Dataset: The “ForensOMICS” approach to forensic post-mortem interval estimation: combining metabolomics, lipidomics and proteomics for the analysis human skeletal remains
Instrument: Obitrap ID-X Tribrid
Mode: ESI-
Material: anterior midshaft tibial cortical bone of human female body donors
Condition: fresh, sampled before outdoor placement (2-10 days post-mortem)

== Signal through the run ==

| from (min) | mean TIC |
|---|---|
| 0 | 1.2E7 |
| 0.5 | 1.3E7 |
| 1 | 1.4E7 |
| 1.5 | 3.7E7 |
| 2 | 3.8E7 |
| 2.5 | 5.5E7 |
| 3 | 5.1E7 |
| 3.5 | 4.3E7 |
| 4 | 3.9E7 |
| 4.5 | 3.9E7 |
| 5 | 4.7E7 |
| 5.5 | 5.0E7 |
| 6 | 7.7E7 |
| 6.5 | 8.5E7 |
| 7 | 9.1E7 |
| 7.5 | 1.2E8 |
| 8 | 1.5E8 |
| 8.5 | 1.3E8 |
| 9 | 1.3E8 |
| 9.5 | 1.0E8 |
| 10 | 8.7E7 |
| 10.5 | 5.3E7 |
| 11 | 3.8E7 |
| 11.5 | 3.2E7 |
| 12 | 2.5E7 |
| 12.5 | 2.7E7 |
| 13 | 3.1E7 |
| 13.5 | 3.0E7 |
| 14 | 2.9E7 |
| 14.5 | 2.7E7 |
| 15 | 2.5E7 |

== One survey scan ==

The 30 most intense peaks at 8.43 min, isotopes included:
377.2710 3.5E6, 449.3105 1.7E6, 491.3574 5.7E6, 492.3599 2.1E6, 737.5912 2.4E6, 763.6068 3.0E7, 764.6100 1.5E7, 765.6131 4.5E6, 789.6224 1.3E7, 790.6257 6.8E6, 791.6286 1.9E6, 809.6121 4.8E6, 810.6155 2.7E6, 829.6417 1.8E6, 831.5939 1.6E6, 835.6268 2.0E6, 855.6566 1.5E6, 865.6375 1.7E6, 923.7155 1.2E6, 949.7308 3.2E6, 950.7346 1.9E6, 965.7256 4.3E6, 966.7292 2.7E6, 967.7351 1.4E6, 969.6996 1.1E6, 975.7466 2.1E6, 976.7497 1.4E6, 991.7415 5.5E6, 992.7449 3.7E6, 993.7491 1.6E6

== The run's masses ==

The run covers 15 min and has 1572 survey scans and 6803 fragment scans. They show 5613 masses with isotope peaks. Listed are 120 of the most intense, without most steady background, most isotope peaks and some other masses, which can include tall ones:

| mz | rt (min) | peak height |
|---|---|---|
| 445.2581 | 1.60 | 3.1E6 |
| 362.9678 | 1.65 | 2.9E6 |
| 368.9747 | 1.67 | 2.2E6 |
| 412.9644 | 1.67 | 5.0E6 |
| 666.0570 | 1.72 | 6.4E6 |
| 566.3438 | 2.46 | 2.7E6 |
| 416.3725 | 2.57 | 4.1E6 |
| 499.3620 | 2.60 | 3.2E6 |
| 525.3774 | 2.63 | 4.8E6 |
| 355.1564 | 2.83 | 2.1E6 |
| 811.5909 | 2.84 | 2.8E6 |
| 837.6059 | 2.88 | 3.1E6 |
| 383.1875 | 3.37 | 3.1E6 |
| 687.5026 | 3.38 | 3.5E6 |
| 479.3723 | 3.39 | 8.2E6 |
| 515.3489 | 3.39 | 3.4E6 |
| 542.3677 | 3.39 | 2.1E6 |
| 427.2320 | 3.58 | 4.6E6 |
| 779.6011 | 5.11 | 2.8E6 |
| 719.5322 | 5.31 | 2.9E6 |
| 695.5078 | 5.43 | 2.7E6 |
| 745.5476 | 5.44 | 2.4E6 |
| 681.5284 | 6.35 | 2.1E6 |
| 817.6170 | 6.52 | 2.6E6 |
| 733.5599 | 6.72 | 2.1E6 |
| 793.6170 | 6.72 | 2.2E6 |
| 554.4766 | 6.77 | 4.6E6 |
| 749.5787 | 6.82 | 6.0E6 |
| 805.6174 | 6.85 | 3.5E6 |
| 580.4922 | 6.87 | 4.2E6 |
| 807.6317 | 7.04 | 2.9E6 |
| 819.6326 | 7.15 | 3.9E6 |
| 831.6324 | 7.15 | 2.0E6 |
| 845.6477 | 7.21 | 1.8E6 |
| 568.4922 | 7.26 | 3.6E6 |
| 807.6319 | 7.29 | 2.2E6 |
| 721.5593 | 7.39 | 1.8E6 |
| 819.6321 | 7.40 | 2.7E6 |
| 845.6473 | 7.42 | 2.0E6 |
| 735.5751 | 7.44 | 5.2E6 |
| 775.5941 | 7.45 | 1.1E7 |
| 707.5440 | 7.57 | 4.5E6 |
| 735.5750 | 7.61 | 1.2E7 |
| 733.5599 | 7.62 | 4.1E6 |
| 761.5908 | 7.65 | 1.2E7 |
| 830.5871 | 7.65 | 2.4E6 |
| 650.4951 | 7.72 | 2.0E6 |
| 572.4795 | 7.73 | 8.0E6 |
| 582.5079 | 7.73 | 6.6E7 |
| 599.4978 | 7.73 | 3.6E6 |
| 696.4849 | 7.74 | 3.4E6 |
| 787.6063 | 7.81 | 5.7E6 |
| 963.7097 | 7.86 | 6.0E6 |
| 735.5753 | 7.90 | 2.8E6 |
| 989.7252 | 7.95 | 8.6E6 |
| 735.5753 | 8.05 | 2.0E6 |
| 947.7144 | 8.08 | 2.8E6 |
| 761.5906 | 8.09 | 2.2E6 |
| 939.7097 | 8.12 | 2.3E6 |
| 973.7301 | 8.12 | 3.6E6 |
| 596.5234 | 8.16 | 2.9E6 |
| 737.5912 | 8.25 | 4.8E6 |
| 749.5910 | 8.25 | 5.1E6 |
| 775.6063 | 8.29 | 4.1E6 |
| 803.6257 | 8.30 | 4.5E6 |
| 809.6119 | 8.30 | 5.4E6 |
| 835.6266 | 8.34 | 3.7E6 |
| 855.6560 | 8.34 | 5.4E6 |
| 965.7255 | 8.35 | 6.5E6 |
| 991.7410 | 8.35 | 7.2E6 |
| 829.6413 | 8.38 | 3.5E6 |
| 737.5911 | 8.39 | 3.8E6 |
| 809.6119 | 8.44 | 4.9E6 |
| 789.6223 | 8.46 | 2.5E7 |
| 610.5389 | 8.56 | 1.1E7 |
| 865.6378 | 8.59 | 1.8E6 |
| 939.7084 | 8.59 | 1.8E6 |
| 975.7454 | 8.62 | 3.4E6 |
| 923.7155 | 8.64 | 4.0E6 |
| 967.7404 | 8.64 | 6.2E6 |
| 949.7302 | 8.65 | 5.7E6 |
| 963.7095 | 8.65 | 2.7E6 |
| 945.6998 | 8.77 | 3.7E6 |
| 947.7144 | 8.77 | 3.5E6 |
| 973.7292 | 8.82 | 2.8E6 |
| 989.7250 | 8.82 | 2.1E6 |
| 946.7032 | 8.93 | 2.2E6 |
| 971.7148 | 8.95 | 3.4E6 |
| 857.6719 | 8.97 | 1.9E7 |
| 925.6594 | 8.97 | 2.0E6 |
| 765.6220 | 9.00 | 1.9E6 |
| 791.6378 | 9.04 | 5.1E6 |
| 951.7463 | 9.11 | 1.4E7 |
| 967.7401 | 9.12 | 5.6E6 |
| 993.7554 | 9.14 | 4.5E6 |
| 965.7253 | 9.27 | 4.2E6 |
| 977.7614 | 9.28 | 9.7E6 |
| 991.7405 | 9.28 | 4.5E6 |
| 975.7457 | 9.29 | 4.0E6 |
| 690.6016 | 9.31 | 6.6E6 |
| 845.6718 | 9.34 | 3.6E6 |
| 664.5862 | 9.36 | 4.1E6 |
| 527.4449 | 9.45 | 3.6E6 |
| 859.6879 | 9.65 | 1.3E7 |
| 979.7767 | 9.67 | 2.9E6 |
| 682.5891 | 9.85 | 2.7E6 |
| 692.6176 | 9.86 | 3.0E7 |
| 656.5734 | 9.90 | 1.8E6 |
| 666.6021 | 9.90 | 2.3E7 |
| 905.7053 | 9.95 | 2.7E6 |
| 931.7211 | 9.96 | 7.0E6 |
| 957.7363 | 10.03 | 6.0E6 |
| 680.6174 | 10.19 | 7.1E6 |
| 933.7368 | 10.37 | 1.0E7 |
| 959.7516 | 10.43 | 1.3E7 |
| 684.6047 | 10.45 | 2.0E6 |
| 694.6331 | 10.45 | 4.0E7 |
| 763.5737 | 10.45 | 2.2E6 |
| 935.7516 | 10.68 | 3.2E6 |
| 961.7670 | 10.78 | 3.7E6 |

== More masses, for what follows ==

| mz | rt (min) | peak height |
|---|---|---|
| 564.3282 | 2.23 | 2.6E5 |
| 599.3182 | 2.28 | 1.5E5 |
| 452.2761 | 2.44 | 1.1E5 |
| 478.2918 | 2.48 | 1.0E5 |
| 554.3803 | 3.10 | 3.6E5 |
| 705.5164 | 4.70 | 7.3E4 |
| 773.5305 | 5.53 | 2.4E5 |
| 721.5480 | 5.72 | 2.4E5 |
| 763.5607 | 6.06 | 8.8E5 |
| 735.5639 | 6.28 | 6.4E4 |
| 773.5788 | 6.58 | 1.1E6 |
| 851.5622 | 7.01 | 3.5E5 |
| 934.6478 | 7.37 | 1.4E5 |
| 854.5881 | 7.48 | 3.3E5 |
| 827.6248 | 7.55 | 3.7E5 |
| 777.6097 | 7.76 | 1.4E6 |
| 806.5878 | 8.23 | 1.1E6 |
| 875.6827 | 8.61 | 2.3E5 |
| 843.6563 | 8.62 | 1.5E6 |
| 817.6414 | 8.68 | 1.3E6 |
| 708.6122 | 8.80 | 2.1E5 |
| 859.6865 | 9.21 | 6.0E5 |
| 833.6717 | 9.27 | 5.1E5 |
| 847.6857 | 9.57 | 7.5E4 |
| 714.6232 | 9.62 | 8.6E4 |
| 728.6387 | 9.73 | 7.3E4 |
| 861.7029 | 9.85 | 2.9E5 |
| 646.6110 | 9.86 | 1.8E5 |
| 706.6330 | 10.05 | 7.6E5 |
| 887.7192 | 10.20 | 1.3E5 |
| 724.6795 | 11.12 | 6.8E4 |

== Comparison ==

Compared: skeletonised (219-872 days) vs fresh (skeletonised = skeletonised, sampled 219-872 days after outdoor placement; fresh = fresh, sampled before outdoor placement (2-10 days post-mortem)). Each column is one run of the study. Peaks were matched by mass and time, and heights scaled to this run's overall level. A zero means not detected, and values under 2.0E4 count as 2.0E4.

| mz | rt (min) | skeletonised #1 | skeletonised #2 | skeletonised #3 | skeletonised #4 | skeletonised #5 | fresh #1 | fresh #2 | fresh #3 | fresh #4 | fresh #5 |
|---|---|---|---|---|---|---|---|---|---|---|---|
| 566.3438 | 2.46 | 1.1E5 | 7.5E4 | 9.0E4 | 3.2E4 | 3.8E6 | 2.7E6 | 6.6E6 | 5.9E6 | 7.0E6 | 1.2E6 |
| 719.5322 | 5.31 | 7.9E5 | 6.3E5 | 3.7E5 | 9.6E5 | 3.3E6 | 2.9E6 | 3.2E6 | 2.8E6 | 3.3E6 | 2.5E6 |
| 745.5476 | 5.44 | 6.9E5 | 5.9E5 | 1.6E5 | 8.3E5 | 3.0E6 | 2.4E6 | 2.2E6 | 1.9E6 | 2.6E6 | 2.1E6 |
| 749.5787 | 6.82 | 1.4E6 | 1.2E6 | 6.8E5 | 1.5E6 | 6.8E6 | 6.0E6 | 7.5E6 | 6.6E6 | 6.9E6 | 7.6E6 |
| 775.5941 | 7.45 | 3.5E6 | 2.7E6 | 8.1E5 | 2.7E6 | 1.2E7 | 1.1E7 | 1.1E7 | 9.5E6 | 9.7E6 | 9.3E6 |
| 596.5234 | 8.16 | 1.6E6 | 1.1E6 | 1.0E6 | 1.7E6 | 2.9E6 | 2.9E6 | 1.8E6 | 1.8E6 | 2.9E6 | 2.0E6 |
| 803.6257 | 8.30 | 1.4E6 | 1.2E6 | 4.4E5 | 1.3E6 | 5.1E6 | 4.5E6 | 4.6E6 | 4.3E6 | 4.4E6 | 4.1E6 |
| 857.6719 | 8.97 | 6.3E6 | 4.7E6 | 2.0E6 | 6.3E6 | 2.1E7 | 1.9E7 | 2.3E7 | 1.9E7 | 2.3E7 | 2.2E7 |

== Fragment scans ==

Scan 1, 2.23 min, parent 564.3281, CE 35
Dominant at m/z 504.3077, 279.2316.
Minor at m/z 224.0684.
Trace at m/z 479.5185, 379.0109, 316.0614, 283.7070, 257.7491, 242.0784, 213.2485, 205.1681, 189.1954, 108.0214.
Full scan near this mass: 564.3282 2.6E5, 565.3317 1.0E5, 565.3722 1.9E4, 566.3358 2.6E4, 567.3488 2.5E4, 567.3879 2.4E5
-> Lipid: LPC 18:2 (C26H50NO7P, [M+HCOO]-). The chain is known only by its carbons and double bonds.
Annotated peaks:
  504.3077 = C25H47NO7P-
  279.2316 = C18H31O2-
  224.0684 = C7H15NO5P-

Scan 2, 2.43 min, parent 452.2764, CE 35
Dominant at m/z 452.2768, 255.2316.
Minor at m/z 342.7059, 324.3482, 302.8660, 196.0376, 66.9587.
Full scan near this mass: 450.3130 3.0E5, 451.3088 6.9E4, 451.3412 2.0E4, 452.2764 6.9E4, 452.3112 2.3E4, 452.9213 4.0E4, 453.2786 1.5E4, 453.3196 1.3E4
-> LPE 16:0, C21H44NO7P, [M-H]-; lysophosphatidylethanolamine by its class-specific fragments. Branching and the place of the chain on the backbone are not determined.
Annotated peaks:
  452.2768 = C21H43NO7P- precursor
  255.2316 = C16H31O2-
  196.0376 = C5H11NO5P-

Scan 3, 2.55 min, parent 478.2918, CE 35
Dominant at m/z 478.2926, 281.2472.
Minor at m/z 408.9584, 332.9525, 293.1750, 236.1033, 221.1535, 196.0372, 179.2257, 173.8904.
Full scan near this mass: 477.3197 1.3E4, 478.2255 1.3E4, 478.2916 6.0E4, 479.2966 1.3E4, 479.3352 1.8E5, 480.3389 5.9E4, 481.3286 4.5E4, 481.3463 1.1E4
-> Lipid: LPE 18:1 (C23H46NO7P, [M-H]-). The chain is known only by its carbons and double bonds.
Annotated peaks:
  478.2926 = C23H45NO7P- precursor
  281.2472 = C18H33O2-
  236.1033 = C9H19NO4P-
  221.1535 = C14H21O2-
  196.0372 = C5H11NO5P-

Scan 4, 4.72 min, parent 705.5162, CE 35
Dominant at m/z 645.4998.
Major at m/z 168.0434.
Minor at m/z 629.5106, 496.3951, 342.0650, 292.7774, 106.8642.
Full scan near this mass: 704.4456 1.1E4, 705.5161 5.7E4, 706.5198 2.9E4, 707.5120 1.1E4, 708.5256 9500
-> Fragments are those of a sphingomyelin. Mass fits SM 31:1;O2, C36H73N2O6P, as [M+HCOO]-.

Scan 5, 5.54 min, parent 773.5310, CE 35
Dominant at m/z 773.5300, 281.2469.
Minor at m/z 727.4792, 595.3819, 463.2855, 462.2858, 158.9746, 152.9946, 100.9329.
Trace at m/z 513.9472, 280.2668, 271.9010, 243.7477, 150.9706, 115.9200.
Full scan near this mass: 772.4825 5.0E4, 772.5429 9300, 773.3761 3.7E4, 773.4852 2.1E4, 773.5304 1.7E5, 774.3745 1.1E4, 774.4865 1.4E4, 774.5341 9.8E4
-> [M-H]- of PG 18:1_18:1, C42H79O10P (rule-based lipid annotation).
Annotated peaks:
  773.5300 = C42H78O10P- precursor
  281.2469 = C18H33O2-
  152.9946 = C3H6O5P-

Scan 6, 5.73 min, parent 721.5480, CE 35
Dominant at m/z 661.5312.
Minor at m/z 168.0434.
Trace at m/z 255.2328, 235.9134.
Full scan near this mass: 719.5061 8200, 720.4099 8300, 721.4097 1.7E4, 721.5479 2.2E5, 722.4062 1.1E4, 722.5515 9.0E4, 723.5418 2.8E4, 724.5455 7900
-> Level 3: SM 32:0;O2 | C37H77N2O6P | [M+HCOO]-.

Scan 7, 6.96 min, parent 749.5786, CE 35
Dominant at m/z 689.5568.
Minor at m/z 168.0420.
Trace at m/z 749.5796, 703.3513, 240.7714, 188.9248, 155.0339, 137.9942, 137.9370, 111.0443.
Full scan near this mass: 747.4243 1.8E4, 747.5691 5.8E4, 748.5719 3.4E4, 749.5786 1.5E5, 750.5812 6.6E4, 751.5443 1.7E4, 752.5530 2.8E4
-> Fragments are those of a sphingomyelin. Mass fits SM 34:0;O2, C39H81N2O6P, as [M+HCOO]-.
Annotated peaks:
  749.5796 = C40H82N2O8P- precursor
  689.5568 = C38H78N2O6P-
  168.0420 = C4H11NO4P-

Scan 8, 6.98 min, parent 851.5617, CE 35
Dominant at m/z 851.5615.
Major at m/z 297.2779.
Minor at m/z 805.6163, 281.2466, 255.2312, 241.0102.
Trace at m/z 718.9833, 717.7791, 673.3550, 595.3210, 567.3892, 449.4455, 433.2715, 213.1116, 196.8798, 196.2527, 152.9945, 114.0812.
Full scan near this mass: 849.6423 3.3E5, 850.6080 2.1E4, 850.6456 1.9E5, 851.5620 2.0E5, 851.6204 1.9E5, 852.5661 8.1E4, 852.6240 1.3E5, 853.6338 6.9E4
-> phosphatidylinositol; PI 16:0_19:0; C44H85O13P; [M-H]-.
Annotated peaks:
  851.5615 = C44H84O13P- precursor
  595.3210 = C28H52O11P-
  567.3892 = C32H55O8-
  297.2779 = C19H37O2-
  281.2466 = C18H33O2-
  255.2312 = C16H31O2-
  241.0102 = C6H10O8P-
  213.1116 = C11H17O4-
  152.9945 = C3H6O5P-

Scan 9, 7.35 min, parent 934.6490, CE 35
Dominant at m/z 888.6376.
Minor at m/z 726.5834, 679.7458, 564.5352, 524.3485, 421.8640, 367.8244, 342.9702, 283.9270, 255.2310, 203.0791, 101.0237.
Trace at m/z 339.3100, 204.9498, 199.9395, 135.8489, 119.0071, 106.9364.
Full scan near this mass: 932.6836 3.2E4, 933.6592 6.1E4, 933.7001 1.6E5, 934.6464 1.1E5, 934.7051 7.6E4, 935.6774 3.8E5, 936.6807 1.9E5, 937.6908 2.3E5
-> A weak lead: Hex2Cer 36:1;O2, C48H91NO13, [M+HCOO]-. (p = 0.52).
Annotated peaks:
  888.6376 = C48H90NO13-
  726.5834 = C42H80NO8-
  564.5352 = C36H70NO3-
  255.2310 = C16H31O2-
  101.0237 = C4H5O3-

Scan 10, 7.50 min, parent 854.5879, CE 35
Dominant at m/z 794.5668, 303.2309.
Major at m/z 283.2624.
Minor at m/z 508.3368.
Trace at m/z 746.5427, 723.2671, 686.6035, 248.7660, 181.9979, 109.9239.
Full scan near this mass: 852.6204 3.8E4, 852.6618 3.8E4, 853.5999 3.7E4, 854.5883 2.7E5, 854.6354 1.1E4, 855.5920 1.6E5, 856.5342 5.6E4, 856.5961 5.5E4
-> [M+HCOO]- of PC 18:0_20:4, C46H84NO8P (rule-based lipid annotation).
Annotated peaks:
  794.5668 = C45H81NO8P-
  508.3368 = C25H51NO7P-
  303.2309 = C20H31O2-
  283.2624 = C18H35O2-

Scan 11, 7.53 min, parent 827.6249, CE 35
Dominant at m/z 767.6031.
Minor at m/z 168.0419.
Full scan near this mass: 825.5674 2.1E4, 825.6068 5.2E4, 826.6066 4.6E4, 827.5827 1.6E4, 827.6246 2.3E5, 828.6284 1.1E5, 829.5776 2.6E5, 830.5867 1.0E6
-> Lipid: SM 40:3;O2 (C45H87N2O6P, [M+HCOO]-).
Annotated peaks:
  767.6031 = C44H84N2O6P-
  168.0419 = C4H11NO4P-

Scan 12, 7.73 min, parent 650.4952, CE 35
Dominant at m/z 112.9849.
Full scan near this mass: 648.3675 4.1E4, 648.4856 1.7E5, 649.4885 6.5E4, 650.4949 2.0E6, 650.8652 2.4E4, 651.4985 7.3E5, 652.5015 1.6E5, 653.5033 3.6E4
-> A weak lead: Cer 34:1;O2, C34H67NO3, [M+CF3COO]-. Another ion of the same compound would help confirm this. (p = 0.57).
Annotated peaks:
  112.9849 = C2F3O2-

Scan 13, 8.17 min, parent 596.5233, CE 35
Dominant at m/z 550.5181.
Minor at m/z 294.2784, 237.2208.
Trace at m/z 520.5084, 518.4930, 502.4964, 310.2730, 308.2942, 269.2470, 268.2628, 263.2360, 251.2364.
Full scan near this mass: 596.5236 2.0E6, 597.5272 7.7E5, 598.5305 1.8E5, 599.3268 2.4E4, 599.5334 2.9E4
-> [M+HCOO]- of Cer 35:1;O2, C35H69NO3; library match, given at the level the spectrum supports. Compound class: ceramide.
Annotated peaks:
  550.5181 = C35H68NO3-
  502.4964 = C34H64NO-
  294.2784 = C19H36NO-
  269.2470 = C17H33O2-
  268.2628 = C17H34NO-
  263.2360 = C18H31O-
  251.2364 = C17H31O-
  237.2208 = C16H29O-

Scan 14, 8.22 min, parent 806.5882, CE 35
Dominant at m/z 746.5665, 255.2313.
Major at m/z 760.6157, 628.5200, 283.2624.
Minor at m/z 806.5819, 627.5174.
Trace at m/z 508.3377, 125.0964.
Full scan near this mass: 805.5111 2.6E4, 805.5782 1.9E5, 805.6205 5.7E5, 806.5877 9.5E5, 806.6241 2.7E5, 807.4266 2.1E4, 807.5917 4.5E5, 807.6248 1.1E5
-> Level 3: PC 16:0_18:0 | C42H84NO8P | [M+HCOO]-.
Annotated peaks:
  806.5819 = C43H85NO10P- precursor
  746.5665 = C41H81NO8P-
  627.5174 = C37H71O7-
  508.3377 = C25H51NO7P-
  283.2624 = C18H35O2-
  255.2313 = C16H31O2-

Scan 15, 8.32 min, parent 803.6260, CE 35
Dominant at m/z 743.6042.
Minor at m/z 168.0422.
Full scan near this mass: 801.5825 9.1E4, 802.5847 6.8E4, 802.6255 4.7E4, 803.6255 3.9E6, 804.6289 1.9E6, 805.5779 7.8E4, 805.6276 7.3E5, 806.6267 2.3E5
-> [M+HCOO]- of SM 38:1;O2, C43H87N2O6P. (p = 0.99).
Annotated peaks:
  743.6042 = C42H84N2O6P-
  168.0422 = C4H11NO4P-

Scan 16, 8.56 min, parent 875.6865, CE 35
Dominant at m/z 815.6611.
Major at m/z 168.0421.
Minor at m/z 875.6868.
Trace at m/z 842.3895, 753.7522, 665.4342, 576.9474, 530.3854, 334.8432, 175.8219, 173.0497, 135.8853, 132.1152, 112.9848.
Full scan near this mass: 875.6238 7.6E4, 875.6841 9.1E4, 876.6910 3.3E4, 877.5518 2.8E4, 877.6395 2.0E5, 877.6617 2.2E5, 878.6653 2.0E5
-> A weak lead: SM 42:1;O3, C47H95N2O7P, [M+HCOO]-. (p = 0.69).
Annotated peaks:
  875.6868 = C48H96N2O9P- precursor
  815.6611 = C46H92N2O7P-
  168.0421 = C4H11NO4P-

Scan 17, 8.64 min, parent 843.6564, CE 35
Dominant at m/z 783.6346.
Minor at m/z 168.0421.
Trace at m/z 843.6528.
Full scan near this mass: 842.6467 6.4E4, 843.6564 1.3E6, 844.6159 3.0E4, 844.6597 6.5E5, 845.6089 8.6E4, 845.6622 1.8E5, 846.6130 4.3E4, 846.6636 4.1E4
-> [M+HCOO]- of SM 41:2;O2, C46H91N2O6P. (p = 0.98).
Annotated peaks:
  843.6528 = C47H92N2O8P- precursor
  783.6346 = C45H88N2O6P-
  168.0421 = C4H11NO4P-

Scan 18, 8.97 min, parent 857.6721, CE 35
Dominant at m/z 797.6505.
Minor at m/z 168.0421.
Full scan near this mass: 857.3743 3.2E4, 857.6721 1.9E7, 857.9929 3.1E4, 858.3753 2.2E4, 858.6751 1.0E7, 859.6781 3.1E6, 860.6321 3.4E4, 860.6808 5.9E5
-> [M+HCOO]- of SM 42:2;O2, C47H93N2O6P. (p = 1.00).
Annotated peaks:
  797.6505 = C46H90N2O6P-
  168.0421 = C4H11NO4P-

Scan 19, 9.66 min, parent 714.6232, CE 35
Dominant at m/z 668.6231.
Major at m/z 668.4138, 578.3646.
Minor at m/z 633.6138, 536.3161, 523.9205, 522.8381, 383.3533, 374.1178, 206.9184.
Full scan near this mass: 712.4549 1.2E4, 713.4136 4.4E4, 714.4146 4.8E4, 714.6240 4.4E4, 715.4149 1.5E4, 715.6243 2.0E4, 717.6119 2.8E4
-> A weak lead: Cer 41:0;O4, C41H83NO5, [M+HCOO]-. Some main peaks are unassigned, so the spectrum may be mixed. The spectrum may be mixed.

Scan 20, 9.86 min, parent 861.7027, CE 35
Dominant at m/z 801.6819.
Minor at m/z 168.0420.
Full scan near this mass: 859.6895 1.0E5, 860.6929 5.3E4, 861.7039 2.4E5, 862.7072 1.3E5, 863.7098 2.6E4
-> [M+HCOO]- of SM 42:0;O2, C47H97N2O6P (rule-based lipid annotation).
Annotated peaks:
  801.6819 = C46H94N2O6P-
  168.0420 = C4H11NO4P-

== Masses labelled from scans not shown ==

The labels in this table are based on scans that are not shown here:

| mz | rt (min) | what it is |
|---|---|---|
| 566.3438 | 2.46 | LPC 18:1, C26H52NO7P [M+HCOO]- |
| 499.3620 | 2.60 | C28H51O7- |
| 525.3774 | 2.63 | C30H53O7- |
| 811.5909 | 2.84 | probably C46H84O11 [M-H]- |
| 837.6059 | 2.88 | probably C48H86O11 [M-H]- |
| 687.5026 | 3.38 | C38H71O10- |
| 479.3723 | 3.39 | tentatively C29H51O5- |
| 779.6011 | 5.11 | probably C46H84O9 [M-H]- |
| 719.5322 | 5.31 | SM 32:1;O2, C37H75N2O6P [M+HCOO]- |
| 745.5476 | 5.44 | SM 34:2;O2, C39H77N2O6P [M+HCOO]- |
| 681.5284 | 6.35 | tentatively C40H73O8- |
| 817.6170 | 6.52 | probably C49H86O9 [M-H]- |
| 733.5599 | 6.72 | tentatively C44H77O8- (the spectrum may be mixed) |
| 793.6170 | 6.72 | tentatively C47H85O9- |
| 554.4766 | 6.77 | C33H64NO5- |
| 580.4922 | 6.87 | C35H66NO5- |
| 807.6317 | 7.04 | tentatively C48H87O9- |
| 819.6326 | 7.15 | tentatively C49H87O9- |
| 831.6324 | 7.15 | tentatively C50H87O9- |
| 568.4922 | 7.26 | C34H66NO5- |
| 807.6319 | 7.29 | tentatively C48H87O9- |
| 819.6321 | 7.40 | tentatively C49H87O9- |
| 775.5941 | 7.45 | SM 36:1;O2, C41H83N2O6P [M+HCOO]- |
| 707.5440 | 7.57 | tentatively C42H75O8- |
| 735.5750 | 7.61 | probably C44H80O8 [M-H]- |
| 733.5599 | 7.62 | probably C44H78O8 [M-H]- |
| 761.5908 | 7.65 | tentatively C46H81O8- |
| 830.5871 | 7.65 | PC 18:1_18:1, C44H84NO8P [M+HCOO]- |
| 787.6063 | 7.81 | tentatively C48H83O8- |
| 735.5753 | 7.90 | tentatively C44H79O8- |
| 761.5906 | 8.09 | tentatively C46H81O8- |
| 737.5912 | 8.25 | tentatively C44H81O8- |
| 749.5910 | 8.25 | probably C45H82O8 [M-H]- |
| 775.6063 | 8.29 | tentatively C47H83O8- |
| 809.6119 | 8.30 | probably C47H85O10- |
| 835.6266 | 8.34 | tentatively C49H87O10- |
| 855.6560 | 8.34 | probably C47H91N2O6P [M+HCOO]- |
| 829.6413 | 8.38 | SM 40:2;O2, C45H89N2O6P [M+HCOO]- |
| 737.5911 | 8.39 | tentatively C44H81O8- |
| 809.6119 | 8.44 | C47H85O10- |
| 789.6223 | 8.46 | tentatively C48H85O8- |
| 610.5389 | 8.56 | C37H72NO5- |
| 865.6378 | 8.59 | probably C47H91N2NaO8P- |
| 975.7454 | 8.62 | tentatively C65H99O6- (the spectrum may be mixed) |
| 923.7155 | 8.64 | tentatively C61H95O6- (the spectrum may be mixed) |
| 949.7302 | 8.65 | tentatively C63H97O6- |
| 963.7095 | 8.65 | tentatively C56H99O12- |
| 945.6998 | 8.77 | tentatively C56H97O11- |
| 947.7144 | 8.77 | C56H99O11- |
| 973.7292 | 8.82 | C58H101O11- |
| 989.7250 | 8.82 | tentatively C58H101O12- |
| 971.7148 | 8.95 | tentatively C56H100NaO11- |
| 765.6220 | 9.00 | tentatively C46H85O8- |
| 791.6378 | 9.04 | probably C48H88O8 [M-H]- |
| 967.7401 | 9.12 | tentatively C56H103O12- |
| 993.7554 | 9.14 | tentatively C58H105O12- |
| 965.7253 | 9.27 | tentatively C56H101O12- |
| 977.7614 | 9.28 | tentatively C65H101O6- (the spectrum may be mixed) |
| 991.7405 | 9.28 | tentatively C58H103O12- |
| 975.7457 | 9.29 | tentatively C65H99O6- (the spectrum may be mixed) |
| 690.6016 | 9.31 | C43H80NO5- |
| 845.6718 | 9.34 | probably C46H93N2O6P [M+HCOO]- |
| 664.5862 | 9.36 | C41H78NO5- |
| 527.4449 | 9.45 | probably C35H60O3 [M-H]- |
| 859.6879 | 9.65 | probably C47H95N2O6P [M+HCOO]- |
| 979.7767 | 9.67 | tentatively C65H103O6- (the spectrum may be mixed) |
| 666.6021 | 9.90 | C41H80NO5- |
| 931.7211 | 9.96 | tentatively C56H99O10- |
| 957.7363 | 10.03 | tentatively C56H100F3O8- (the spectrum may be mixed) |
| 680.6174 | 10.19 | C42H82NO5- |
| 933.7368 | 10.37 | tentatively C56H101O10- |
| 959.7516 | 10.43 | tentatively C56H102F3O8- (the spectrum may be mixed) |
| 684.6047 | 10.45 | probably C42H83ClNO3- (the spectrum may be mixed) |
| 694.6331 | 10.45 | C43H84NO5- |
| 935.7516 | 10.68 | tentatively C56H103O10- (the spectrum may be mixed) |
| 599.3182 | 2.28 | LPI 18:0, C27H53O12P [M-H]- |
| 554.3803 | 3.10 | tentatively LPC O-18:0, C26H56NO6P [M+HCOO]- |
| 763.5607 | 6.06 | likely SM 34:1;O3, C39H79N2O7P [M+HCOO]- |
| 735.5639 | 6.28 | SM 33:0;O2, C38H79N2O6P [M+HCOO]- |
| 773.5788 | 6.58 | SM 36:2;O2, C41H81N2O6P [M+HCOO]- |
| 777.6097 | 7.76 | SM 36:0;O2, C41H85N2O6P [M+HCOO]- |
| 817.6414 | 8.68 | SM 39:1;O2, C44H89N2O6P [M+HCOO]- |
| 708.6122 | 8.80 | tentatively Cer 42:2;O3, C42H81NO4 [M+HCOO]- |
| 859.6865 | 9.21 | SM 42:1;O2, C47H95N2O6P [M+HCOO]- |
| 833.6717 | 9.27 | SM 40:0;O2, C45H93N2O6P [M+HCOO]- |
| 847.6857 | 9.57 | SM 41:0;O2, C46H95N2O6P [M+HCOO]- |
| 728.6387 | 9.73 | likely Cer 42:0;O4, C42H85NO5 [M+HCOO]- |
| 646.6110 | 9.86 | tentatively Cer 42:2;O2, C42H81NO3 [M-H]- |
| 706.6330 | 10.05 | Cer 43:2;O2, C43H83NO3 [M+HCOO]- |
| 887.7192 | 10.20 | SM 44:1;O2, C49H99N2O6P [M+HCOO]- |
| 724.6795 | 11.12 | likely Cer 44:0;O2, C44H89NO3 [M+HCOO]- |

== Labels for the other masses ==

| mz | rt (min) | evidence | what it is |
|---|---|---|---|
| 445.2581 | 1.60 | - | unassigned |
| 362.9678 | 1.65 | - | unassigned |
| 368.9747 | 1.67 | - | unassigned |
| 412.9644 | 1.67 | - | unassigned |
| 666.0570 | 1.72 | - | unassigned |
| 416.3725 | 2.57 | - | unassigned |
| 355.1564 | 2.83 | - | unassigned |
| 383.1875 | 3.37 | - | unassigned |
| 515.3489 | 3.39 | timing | probably [M+Cl]- of the molecule that gives 479.3723 (tentatively C29H52O5) |
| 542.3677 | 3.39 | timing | probably [M+NO3]- of the molecule that gives 479.3723 (tentatively C29H52O5) |
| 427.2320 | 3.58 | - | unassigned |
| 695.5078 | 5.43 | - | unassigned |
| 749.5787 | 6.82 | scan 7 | SM 34:0;O2, C39H81N2O6P [M+HCOO]- |
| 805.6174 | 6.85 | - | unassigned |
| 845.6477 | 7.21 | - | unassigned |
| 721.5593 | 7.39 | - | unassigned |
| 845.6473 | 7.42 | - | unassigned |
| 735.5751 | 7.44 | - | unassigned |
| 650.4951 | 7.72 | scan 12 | tentatively Cer 34:1;O2, C34H67NO3 [M+CF3COO]- |
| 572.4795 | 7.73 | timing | probably [M+Cl]- of the molecule that gives 650.4951 (tentatively Cer 34:1;O2) |
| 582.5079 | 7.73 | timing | probably [M+HCOO]- of the molecule that gives 650.4951 (tentatively Cer 34:1;O2) |
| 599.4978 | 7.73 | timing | probably [M+NO3]- of the molecule that gives 650.4951 (tentatively Cer 34:1;O2) |
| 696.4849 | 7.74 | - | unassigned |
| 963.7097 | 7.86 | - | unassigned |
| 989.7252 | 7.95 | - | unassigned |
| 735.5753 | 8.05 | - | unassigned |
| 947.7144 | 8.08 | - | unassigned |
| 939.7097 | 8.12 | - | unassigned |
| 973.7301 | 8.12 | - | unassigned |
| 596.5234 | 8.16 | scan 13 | putatively Cer 35:1;O2, C35H69NO3 [M+HCOO]- |
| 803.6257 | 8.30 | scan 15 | SM 38:1;O2, C43H87N2O6P [M+HCOO]- |
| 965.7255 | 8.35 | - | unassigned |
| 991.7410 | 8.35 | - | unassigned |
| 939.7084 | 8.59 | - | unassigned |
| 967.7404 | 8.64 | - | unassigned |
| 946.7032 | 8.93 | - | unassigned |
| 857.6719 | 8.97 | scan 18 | SM 42:2;O2, C47H93N2O6P [M+HCOO]- |
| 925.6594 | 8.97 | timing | probably [M+HCOO+HCOONa]- of the molecule that gives 857.6719 (SM 42:2;O2) |
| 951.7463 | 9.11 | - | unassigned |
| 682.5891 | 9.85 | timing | probably [M+Cl]- of the molecule that gives 646.6110 (tentatively Cer 42:2;O2) |
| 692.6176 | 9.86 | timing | probably [M+HCOO]- of the molecule that gives 646.6110 (tentatively Cer 42:2;O2) |
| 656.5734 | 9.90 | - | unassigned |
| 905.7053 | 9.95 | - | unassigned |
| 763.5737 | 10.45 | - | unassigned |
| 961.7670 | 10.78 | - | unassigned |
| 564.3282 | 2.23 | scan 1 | LPC 18:2, C26H50NO7P [M+HCOO]- |
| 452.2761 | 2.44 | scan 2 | LPE 16:0, C21H44NO7P [M-H]- |
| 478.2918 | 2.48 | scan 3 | LPE 18:1, C23H46NO7P [M-H]- |
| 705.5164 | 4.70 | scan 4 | SM 31:1;O2, C36H73N2O6P [M+HCOO]- |
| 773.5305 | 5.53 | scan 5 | PG 18:1_18:1 or its isomer BMP, C42H79O10P [M-H]- |
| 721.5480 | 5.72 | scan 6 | SM 32:0;O2, C37H77N2O6P [M+HCOO]- |
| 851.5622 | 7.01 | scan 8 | PI 16:0_19:0, C44H85O13P [M-H]- |
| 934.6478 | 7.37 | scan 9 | tentatively Hex2Cer 36:1;O2, C48H91NO13 [M+HCOO]- |
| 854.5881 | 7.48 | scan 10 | PC 18:0_20:4, C46H84NO8P [M+HCOO]- |
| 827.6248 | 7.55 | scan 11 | SM 40:3;O2, C45H87N2O6P [M+HCOO]- |
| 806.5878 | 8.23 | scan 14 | PC 16:0_18:0, C42H84NO8P [M+HCOO]- |
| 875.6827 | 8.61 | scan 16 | tentatively SM 42:1;O3, C47H95N2O7P [M+HCOO]- |
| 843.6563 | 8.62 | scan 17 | SM 41:2;O2, C46H91N2O6P [M+HCOO]- |
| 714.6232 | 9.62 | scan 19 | tentatively Cer 41:0;O4, C41H83NO5 [M+HCOO]- (the spectrum may be mixed) |
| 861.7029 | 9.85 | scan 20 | SM 42:0;O2, C47H97N2O6P [M+HCOO]- |

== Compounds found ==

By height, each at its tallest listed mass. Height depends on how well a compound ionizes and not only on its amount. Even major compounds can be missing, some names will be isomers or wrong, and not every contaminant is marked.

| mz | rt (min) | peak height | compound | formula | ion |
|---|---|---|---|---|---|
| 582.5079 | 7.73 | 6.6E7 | tentatively Cer 34:1;O2 | C34H67NO3 | probably [M+HCOO]- |
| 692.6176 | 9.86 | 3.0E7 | tentatively Cer 42:2;O2 | C42H81NO3 | probably [M+HCOO]- |
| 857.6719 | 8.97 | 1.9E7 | SM 42:2;O2 | C47H93N2O6P | [M+HCOO]- |
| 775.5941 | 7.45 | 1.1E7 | SM 36:1;O2 | C41H83N2O6P | [M+HCOO]- |
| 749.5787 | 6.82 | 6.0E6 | SM 34:0;O2 | C39H81N2O6P | [M+HCOO]- |
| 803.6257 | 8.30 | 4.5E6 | SM 38:1;O2 | C43H87N2O6P | [M+HCOO]- |
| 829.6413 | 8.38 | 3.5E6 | SM 40:2;O2 | C45H89N2O6P | [M+HCOO]- |
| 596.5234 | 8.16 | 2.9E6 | putatively Cer 35:1;O2 | C35H69NO3 | [M+HCOO]- |
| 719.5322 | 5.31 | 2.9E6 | SM 32:1;O2 | C37H75N2O6P | [M+HCOO]- |
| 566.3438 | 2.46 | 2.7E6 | LPC 18:1 | C26H52NO7P | [M+HCOO]- |
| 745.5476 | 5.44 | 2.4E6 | SM 34:2;O2 | C39H77N2O6P | [M+HCOO]- |
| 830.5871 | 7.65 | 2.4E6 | PC 18:1_18:1 | C44H84NO8P | [M+HCOO]- |
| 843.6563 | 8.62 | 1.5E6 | SM 41:2;O2 | C46H91N2O6P | [M+HCOO]- |
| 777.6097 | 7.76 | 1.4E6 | SM 36:0;O2 | C41H85N2O6P | [M+HCOO]- |
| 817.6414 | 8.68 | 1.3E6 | SM 39:1;O2 | C44H89N2O6P | [M+HCOO]- |
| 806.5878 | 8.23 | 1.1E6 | PC 16:0_18:0 | C42H84NO8P | [M+HCOO]- |
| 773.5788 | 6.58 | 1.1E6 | SM 36:2;O2 | C41H81N2O6P | [M+HCOO]- |
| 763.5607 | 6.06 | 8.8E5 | likely SM 34:1;O3 | C39H79N2O7P | [M+HCOO]- |
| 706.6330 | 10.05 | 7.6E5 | Cer 43:2;O2 | C43H83NO3 | [M+HCOO]- |
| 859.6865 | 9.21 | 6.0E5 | SM 42:1;O2 | C47H95N2O6P | [M+HCOO]- |
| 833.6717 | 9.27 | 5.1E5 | SM 40:0;O2 | C45H93N2O6P | [M+HCOO]- |
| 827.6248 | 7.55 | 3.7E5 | SM 40:3;O2 | C45H87N2O6P | [M+HCOO]- |
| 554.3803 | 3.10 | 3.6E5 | tentatively LPC O-18:0 | C26H56NO6P | [M+HCOO]- |
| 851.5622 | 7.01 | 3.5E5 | PI 16:0_19:0 | C44H85O13P | [M-H]- |
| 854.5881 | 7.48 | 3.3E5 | PC 18:0_20:4 | C46H84NO8P | [M+HCOO]- |
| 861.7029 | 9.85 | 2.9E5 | SM 42:0;O2 | C47H97N2O6P | [M+HCOO]- |
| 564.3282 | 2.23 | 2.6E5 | LPC 18:2 | C26H50NO7P | [M+HCOO]- |
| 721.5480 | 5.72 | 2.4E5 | SM 32:0;O2 | C37H77N2O6P | [M+HCOO]- |
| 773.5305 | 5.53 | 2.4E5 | PG 18:1_18:1 or its isomer BMP | C42H79O10P | [M-H]- |
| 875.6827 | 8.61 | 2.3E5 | tentatively SM 42:1;O3 | C47H95N2O7P | [M+HCOO]- |
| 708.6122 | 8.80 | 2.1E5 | tentatively Cer 42:2;O3 | C42H81NO4 | [M+HCOO]- |
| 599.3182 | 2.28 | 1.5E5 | LPI 18:0 | C27H53O12P | [M-H]- |
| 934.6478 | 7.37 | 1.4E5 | tentatively Hex2Cer 36:1;O2 | C48H91NO13 | [M+HCOO]- |
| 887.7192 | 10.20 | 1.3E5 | SM 44:1;O2 | C49H99N2O6P | [M+HCOO]- |
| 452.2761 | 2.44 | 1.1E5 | LPE 16:0 | C21H44NO7P | [M-H]- |
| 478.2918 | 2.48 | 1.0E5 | LPE 18:1 | C23H46NO7P | [M-H]- |
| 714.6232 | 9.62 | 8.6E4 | tentatively Cer 41:0;O4 (the spectrum may be mixed) | C41H83NO5 | [M+HCOO]- |
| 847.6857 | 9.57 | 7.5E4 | SM 41:0;O2 | C46H95N2O6P | [M+HCOO]- |
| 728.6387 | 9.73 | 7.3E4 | likely Cer 42:0;O4 | C42H85NO5 | [M+HCOO]- |
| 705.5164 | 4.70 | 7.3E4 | SM 31:1;O2 | C36H73N2O6P | [M+HCOO]- |
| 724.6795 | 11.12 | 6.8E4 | likely Cer 44:0;O2 | C44H89NO3 | [M+HCOO]- |
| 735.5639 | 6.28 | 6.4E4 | SM 33:0;O2 | C38H79N2O6P | [M+HCOO]- |

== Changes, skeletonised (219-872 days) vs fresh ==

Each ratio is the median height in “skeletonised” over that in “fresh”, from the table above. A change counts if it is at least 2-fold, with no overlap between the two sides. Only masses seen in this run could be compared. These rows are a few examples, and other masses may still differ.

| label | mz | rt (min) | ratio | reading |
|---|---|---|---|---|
| putatively Cer 35:1;O2, C35H69NO3 [M+HCOO]- | 596.5234 | 8.16 | 0.8 | no clear difference |
| SM 34:2;O2, C39H77N2O6P [M+HCOO]- | 745.5476 | 5.44 | 0.31 | no clear difference |
| SM 38:1;O2, C43H87N2O6P [M+HCOO]- | 803.6257 | 8.30 | 0.3 | no clear difference |
| SM 42:2;O2, C47H93N2O6P [M+HCOO]- | 857.6719 | 8.97 | 0.29 | no clear difference |
| SM 36:1;O2, C41H83N2O6P [M+HCOO]- | 775.5941 | 7.45 | 0.28 | no clear difference |
| SM 32:1;O2, C37H75N2O6P [M+HCOO]- | 719.5322 | 5.31 | 0.27 | no clear difference |
| SM 34:0;O2, C39H81N2O6P [M+HCOO]- | 749.5787 | 6.82 | 0.2 | no clear difference |
| LPC 18:1, C26H52NO7P [M+HCOO]- | 566.3438 | 2.46 | 0.015 | no clear difference |